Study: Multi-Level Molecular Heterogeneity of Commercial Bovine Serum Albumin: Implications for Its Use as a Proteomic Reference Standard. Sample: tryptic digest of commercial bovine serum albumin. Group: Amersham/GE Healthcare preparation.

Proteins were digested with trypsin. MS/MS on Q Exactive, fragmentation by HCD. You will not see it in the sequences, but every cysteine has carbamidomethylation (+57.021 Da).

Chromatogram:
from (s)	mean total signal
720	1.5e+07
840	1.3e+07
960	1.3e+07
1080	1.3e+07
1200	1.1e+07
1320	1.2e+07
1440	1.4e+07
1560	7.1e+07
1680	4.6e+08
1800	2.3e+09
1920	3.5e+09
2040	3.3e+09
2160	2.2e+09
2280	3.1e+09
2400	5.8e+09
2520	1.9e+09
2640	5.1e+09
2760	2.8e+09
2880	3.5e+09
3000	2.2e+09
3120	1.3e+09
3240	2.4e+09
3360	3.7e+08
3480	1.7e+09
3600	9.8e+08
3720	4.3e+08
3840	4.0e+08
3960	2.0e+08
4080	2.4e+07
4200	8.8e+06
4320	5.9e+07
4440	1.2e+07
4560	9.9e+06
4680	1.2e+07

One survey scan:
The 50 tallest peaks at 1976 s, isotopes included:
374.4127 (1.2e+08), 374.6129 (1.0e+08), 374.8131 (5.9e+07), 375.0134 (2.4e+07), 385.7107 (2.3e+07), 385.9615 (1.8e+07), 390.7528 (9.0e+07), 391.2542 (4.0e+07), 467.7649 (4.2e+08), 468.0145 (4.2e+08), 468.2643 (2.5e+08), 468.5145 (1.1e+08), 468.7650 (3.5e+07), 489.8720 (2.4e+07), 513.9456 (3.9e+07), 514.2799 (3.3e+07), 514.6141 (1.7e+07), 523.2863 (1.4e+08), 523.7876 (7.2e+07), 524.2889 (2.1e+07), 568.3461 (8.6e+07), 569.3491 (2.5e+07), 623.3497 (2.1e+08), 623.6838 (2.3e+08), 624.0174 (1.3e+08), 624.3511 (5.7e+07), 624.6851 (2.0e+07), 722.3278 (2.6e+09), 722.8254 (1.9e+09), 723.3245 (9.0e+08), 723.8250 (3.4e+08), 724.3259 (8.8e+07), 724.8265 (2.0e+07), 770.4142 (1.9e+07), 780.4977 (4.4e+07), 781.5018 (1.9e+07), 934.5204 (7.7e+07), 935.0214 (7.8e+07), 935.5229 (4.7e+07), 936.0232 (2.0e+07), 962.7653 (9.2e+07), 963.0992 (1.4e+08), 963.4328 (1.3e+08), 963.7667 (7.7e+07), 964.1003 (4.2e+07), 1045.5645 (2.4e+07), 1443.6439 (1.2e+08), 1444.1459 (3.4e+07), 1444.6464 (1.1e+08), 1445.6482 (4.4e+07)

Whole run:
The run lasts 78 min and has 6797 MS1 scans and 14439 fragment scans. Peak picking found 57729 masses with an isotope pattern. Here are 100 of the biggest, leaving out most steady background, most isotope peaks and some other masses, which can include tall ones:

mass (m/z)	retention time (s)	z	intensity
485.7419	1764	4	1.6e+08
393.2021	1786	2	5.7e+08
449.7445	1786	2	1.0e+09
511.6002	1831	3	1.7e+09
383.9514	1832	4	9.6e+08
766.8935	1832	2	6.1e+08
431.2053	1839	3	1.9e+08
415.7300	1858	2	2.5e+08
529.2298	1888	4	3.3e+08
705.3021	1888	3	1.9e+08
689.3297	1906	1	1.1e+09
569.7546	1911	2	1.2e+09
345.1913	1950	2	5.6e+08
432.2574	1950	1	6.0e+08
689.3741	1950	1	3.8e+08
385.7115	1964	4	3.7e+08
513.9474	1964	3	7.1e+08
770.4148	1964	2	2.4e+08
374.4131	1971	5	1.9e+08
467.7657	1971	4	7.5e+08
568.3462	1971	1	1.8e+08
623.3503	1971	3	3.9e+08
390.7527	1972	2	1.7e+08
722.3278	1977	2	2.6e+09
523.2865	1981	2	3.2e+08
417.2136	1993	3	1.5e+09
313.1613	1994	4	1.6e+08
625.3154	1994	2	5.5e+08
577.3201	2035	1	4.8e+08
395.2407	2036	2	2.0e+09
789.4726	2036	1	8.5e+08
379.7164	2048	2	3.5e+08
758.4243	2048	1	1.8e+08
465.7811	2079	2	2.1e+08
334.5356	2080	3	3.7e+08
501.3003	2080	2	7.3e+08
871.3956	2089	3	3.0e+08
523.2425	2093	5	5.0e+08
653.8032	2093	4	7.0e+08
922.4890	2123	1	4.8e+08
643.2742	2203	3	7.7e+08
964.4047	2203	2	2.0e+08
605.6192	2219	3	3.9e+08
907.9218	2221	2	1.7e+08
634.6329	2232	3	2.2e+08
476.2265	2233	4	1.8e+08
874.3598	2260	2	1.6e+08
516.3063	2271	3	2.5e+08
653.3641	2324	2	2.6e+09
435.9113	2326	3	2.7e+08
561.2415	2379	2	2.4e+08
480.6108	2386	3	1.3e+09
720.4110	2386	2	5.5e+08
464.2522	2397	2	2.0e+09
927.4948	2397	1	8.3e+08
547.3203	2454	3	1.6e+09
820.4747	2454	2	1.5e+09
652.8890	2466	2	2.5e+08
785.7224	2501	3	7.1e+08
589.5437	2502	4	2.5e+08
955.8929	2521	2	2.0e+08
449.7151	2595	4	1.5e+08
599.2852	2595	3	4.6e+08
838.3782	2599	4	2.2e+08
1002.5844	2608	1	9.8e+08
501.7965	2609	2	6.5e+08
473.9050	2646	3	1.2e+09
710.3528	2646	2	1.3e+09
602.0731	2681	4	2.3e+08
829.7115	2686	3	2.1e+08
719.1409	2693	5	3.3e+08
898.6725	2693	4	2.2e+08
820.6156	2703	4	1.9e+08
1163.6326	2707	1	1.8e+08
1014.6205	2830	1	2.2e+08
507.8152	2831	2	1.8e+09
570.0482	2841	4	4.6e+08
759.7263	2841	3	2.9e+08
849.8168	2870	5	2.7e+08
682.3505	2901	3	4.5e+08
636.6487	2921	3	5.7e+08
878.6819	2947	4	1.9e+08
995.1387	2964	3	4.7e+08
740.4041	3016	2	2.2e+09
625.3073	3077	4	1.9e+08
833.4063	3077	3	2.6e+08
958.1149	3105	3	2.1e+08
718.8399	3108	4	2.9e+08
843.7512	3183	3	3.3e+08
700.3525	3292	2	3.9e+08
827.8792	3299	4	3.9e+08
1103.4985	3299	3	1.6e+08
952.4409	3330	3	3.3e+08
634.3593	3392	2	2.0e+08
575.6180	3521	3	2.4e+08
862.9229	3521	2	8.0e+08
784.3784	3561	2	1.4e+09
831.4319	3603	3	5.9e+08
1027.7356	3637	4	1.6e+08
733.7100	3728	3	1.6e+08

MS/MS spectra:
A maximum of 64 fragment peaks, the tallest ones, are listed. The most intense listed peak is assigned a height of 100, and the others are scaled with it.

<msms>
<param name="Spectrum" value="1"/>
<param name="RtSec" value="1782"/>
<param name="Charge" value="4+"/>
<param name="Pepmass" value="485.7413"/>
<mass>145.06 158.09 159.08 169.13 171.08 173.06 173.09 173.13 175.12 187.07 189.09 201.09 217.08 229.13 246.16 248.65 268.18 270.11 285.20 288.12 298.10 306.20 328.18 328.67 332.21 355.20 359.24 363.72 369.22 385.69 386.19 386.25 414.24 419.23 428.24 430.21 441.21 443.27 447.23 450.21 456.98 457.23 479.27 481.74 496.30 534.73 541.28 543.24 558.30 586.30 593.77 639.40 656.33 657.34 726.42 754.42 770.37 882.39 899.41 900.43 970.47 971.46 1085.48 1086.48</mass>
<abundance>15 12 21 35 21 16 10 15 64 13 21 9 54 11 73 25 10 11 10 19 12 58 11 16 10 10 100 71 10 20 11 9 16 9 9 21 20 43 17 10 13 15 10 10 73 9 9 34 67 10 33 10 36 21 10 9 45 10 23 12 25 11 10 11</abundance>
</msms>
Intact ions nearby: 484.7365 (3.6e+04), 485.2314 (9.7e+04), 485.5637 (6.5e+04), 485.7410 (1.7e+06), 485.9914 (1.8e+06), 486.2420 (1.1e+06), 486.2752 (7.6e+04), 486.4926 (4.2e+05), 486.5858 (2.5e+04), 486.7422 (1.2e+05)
Proposed peptides:
1. DGTRKPVTDAENCHLAR (high)
Labelled peaks:
175.12  y1 +R
246.16  y2 +A
359.24  y3 +L
496.30  y4 +H
248.65  y4++
656.33  y5 +C
328.67  y5++
770.37  y6 +N
385.69  y6++
899.41  y7 +E
450.21  y7++
1085.48  y9 +DA
543.24  y9++
593.77  y10++ +T
456.98  y16++++
173.06  b2 +DG
430.21  b4 +TR
558.30  b5 +K
328.18  b6++ +P
754.42  b7 +V
428.24  b8++ +T
158.09  y1-NH3
229.13  y2-NH3
479.27  y4-NH3
882.39  y7-NH3
441.21  y7-H2O++
534.73  y9-NH3++
541.28  b5-NH3
419.23  b8-H2O++
145.06  a2
726.42  a7
159.08  GT internal
173.09  AE-CO internal
187.07  DA internal
189.09  TD-CO internal
201.09  AE internal
217.08  TD internal
270.11  TDA-H2O internal
285.20  RK internal
288.12  TDA internal
298.10  CH internal
386.25  TRK internal
443.27  GTRK internal
457.23  y16++++ M+1
1086.48  y9 M+1

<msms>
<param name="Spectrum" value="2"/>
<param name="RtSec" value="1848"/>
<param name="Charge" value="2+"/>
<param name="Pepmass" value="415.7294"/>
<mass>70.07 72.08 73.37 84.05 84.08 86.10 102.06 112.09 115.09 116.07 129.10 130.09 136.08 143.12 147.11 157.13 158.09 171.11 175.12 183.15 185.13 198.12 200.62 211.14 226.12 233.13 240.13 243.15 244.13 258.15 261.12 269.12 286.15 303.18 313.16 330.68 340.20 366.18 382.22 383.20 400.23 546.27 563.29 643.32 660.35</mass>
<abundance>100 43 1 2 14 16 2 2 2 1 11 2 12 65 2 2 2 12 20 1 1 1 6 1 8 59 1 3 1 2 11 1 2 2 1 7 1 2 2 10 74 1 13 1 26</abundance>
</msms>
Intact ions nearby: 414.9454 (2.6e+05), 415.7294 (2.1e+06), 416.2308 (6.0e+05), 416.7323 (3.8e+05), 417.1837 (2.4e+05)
Proposed peptides:
1. AVPYPQR (high)
Labelled peaks:
175.12  y1 +R
303.18  y2 +Q
400.23  y3 +P
563.29  y4 +Y
660.35  y5 +P
330.68  y5++
171.11  b2 +AV
158.09  y1-NH3
286.15  y2-NH3
382.22  y3-H2O
383.20  y3-NH3
546.27  y4-NH3
643.32  y5-NH3
143.12  a2
198.12  PQ-CO internal
226.12  PQ internal
233.13  PY-CO internal
261.12  PY internal
70.07  immonium P
72.08  immonium V
84.05  immonium Q-NH3
112.09  immonium R-NH3
136.08  immonium Y

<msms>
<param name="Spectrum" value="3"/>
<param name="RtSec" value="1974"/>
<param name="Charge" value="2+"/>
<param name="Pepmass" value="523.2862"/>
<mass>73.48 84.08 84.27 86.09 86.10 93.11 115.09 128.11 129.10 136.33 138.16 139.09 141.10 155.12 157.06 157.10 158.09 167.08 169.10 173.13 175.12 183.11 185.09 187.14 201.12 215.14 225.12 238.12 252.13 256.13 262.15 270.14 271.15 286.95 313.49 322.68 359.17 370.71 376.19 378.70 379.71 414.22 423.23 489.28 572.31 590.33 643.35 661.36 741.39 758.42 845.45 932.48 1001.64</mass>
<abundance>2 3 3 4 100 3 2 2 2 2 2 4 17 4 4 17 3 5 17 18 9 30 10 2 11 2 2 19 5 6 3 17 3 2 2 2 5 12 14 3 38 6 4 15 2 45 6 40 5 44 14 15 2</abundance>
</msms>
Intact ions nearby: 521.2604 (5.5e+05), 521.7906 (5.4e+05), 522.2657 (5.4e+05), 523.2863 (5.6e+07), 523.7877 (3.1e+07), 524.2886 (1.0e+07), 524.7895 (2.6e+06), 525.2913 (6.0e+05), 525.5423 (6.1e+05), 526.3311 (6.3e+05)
Proposed peptides:
1. LSSPATLNSR (high)
Labelled peaks:
175.12  y1 +R
262.15  y2 +S
376.19  y3 +N
489.28  y4 +L
590.33  y5 +T
661.36  y6 +A
758.42  y7 +P
379.71  y7++
845.45  y8 +S
423.23  y8++
932.48  y9 +S
201.12  b2 +LS
158.09  y1-NH3
359.17  y3-NH3
572.31  y5-H2O
643.35  y6-H2O
741.39  y7-NH3
370.71  y7-H2O++
414.22  y8-H2O++
183.11  b2-H2O
270.14  b3-H2O
173.13  a2
141.10  PA-CO internal
157.10  SP-CO internal
167.08  SP-H2O internal
169.10  PA internal
185.09  SP internal
187.14  TL-CO internal
215.14  TL internal
238.12  SPA-H2O internal
256.13  SPA internal
86.10  immonium L/I

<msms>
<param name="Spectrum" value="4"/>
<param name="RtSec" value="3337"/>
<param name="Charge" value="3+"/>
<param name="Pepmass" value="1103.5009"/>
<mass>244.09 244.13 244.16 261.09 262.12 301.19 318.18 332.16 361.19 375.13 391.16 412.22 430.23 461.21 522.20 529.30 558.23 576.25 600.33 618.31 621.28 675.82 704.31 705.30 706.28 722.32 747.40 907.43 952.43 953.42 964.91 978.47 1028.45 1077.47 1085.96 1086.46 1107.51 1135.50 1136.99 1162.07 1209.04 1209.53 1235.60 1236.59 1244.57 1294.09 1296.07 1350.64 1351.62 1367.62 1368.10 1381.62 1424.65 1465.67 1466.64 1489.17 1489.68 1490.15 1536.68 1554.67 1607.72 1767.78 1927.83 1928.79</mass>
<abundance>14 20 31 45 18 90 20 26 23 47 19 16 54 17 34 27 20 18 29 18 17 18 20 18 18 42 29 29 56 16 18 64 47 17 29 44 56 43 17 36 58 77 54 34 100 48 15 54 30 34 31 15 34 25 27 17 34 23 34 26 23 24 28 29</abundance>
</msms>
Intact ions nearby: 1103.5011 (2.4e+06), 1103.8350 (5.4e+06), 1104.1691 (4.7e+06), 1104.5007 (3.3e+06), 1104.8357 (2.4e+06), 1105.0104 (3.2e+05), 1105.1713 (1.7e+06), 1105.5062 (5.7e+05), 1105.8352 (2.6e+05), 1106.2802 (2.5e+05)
Proposed peptides:
1. TVMENFVAFVDKCCAADDKEACFAVEGPK (high)
Labelled peaks:
244.16  y2 +PK
301.19  y3 +G
430.23  y4 +E
529.30  y5 +V
600.33  y6 +A
747.40  y7 +F
907.43  y8 +C
978.47  y9 +A
1107.51  y10 +E
1235.60  y11 +K
618.31  y11++
1350.64  y12 +D
675.82  y12++
1465.67  y13 +D
1536.68  y14 +A
1607.72  y15 +A
1767.78  y16 +C
1927.83  y17 +C
1028.45  y18++ +K
1085.96  y19++ +D
1135.50  y20++ +V
1209.04  y21++ +F
1244.57  y22++ +A
1294.09  y23++ +V
1367.62  y24++ +F
1424.65  y25++ +N
1489.17  y26++ +E
1554.67  y27++ +M
332.16  b3 +TVM
461.21  b4 +E
722.32  b6 +NF
412.22  y4-H2O
1077.47  y19-NH3++
558.23  b5-NH3
704.31  b6-H2O
705.30  b6-NH3
1381.62  b24-H2O++
244.09  EN internal
244.13  DK internal
261.09  ME internal
262.12  NF internal
318.18  FVA internal
361.19  NFV internal
375.13  MEN internal
391.16  ENF internal
522.20  MENF internal
1086.46  y19++ M+1

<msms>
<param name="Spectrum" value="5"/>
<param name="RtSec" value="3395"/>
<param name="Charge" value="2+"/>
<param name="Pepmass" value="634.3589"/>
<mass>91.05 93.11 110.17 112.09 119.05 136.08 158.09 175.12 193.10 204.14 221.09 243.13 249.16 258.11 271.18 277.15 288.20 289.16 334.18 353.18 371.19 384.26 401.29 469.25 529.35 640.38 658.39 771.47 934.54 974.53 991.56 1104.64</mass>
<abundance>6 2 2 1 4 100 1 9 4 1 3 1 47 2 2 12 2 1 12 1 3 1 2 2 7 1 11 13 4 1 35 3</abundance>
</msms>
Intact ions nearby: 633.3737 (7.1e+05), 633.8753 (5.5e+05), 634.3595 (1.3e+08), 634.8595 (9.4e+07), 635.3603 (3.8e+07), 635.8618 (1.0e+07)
Proposed peptides:
1. YLGYLEQLLR (high)
Labelled peaks:
175.12  y1 +R
288.20  y2 +L
401.29  y3 +L
529.35  y4 +Q
658.39  y5 +E
771.47  y6 +L
934.54  y7 +Y
991.56  y8 +G
1104.64  y9 +L
277.15  b2 +YL
334.18  b3 +G
158.09  y1-NH3
271.18  y2-NH3
384.26  y3-NH3
640.38  y5-H2O
974.53  y8-NH3
249.16  a2
193.10  GY-CO internal
221.09  GY internal
243.13  LE internal
258.11  EQ internal
353.18  LEQ-H2O internal
371.19  LEQ internal
112.09  immonium R-NH3
136.08  immonium Y

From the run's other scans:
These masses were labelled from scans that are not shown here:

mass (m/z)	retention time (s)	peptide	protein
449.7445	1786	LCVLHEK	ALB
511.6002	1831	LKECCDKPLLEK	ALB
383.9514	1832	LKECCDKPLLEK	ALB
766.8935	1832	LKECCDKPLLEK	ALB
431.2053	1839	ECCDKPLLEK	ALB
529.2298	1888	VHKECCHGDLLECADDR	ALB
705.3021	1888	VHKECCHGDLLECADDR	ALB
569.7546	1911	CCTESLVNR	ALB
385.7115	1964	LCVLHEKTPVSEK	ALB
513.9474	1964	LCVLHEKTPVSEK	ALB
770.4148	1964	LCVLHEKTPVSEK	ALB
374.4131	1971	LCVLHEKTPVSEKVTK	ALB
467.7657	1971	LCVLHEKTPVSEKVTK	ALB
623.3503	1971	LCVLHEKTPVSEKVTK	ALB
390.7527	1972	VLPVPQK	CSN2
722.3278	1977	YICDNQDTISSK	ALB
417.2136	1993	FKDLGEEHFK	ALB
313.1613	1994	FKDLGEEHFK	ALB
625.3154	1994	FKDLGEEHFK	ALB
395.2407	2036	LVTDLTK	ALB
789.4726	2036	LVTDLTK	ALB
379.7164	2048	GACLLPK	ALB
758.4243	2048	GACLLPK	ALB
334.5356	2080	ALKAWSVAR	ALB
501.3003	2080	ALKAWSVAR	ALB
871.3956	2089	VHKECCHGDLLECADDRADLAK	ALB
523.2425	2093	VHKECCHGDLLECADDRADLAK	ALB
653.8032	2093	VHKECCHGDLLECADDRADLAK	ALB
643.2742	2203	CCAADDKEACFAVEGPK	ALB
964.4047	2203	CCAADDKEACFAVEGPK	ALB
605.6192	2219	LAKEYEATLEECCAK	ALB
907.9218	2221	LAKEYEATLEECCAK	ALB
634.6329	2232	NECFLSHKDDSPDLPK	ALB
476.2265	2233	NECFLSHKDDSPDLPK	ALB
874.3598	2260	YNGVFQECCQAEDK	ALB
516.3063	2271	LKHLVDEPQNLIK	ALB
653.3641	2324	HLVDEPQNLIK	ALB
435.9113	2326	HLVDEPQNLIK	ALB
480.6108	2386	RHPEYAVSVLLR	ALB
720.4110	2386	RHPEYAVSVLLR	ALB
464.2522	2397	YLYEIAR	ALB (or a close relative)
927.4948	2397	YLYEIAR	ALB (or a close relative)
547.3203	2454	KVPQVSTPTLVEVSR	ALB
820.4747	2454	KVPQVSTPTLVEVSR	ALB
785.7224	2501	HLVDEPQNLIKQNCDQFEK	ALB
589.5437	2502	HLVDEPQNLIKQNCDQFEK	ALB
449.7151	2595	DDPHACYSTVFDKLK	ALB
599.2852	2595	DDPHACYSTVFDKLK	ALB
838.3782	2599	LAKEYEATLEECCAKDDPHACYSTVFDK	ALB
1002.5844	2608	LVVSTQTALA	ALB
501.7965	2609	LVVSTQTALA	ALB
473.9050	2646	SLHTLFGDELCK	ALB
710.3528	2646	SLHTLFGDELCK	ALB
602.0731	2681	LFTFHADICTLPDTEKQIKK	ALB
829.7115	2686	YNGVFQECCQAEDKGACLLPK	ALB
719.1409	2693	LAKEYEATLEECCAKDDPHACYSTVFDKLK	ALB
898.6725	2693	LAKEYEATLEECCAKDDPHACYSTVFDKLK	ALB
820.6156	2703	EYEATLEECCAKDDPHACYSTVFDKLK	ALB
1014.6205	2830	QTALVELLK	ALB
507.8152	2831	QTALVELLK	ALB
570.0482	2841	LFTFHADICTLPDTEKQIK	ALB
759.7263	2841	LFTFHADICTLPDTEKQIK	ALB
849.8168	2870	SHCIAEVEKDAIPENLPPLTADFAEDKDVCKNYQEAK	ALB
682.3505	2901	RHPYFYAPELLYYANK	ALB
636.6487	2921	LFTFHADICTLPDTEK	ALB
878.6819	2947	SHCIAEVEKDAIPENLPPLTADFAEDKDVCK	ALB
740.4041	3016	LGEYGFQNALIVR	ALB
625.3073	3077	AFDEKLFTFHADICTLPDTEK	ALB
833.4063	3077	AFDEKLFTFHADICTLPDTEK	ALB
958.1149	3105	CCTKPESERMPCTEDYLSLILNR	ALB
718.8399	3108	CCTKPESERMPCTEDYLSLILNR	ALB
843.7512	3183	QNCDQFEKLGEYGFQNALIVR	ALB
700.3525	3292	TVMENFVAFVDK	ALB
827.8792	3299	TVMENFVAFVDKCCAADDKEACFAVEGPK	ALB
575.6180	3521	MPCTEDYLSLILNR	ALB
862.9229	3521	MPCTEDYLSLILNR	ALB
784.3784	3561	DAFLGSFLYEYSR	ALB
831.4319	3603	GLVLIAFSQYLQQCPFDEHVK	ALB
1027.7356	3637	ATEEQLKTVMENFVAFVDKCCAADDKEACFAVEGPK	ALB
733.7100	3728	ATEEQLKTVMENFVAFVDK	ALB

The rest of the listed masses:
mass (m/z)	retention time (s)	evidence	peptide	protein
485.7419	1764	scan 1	DGTRKPVTDAENCHLAR	TF
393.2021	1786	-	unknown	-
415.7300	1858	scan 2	AVPYPQR	CSN2
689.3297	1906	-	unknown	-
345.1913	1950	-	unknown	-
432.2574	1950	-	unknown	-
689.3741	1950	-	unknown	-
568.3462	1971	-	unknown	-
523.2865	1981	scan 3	LSSPATLNSR	Trypsin (P00761) of Sus scrofa, a contaminant
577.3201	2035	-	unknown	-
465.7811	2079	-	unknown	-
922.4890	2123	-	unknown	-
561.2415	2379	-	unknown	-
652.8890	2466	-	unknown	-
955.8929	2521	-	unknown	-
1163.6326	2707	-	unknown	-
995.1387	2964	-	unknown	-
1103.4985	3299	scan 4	TVMENFVAFVDKCCAADDKEACFAVEGPK	ALB
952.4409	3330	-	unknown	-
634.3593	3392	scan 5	YLGYLEQLLR	CSN1S1

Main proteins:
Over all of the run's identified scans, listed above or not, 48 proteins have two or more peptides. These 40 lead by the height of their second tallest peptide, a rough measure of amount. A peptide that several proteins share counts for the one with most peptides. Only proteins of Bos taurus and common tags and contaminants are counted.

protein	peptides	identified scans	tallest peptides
Albumin (ALB, P02769)	300	2242	2.6e+09 2.6e+09 2.2e+09
Trypsin (P00761, Sus scrofa), a common contaminant	8	28	8.3e+08 3.2e+08 1.6e+07
Alpha-S1-casein (CSN1S1, P02662)	13	61	2.7e+08 2.0e+08 1.0e+08
Beta-casein (CSN2, P02666)	10	42	2.5e+08 1.7e+08 6.1e+07
Serotransferrin (TF, Q29443)	78	212	1.6e+08 7.3e+07 7.0e+07
Keratin, type I cytoskeletal 9 (KRT9, P35527, Homo sapiens), a common contaminant	40	75	1.1e+08 6.9e+07 4.4e+07
Keratin, type II cytoskeletal 1 (KRT1, P04264, Homo sapiens), a common contaminant	41	90	6.8e+07 5.4e+07 5.3e+07
Vitamin D-binding protein (GC, Q3MHN5)	36	74	5.2e+07 4.7e+07 3.2e+07
Beta-lactoglobulin (LGB, P02754)	22	54	6.4e+07 4.3e+07 3.8e+07
Alpha-S2-casein (CSN1S2, P02663)	16	30	2.7e+07 2.5e+07 2.3e+07
Kappa-casein (CSN3, P02668)	8	26	5.0e+07 2.4e+07 1.4e+07
Transthyretin (TTR, O46375)	14	36	6.1e+07 2.3e+07 1.9e+07
Alpha-lactalbumin (LALBA, P00711)	11	20	2.7e+07 1.7e+07 7.9e+06
Protein HP-20 homolog (Q2KIT0)	10	24	1.4e+07 1.2e+07 8.5e+06
Keratin, type I cytoskeletal 10 (KRT10, P13645, Homo sapiens), a common contaminant	12	21	3.3e+07 1.1e+07 6.6e+06
Alpha-1-acid glycoprotein (ORM1, Q3SZR3)	7	13	1.3e+07 1.0e+07 6.6e+06
Protein HP-25 homolog 1 (Q2KIX7)	7	13	1.2e+07 7.7e+06 2.4e+06
Serpin A3-3 (SERPINA3-3, Q3ZEJ6) (or a close relative)	16	23	3.5e+07 6.0e+06 4.8e+06
Keratin, type II cytoskeletal 5 (KRT5, P13647, Homo sapiens), a common contaminant	6	7	1.3e+07 5.9e+06 2.4e+06
Keratin, type II cytoskeletal 2 epidermal (KRT2, P35908, Homo sapiens), a common contaminant	18	27	8.4e+06 5.7e+06 4.5e+06
Ig-like domain-containing protein (A0A3Q1M3L6)	8	12	5.9e+06 5.2e+06 3.9e+06
Serpin A3-2 (SERPINA3-2, A2I7M9) (or a close relative)	6	6	1.4e+07 3.6e+06 1.2e+06
Keratin, type I cytoskeletal 14 (KRT14, P02533, Homo sapiens), a common contaminant	3	4	3.7e+06 3.5e+06 0
Hemopexin (HPX, Q3SZV7)	6	7	4.6e+06 3.0e+06 1.5e+06
Keratin, type II cytoskeletal 5 (KRT5, Q5XQN5)	9	10	6.2e+06 2.8e+06 2.4e+06
Leucine rich alpha-2-glycoprotein 1 (LRG1, A0AAA9TBW3)	10	11	3.3e+06 2.7e+06 2.4e+06
Zinc-alpha-2-glycoprotein (AZGP1, Q3ZCH5)	9	15	2.6e+06 2.6e+06 1.9e+06
Protein HP-25 homolog 2 (Q2KIU3)	3	4	1.1e+07 2.6e+06 8.9e+05
Hornerin (HRNR, Q86YZ3, Homo sapiens), a common contaminant	10	17	3.0e+06 2.4e+06 2.2e+06
Alpha-1B-glycoprotein (A1BG, Q2KJF1)	8	8	3.5e+06 2.0e+06 1.3e+06
Beta-2-microglobulin (B2M, P01888)	2	3	2.9e+06 1.9e+06
IGL@ protein (IGL@, Q3T101)	4	5	5.2e+06 1.7e+06 1.0e+06
Keratin, type I cytoskeletal 16 (KRT16, P08779, Homo sapiens), a common contaminant	7	8	1.8e+06 1.6e+06 1.4e+06
Hemoglobin subunit alpha (HBA, P01966)	3	6	2.1e+06 1.1e+06 4.7e+05
ferroxidase (CP, A0A3Q1NJB1)	4	4	1.0e+06 1.0e+06 7.1e+05
Fetuin-B (FETUB, Q58D62)	5	6	1.1e+06 9.9e+05 8.2e+05
Hemoglobin subunit beta (HBB, P02070)	4	4	1.9e+06 9.7e+05 5.9e+05
Actin, cytoplasmic 2 (ACTG1, P63258) (or a close relative)	3	3	1.2e+06 8.8e+05 0
Lactadherin (MFGE8, Q95114)	3	3	9.3e+05 8.1e+05 5.5e+05
Antithrombin-III (SERPINC1, P41361)	3	3	8.1e+05 7.4e+05 3.9e+05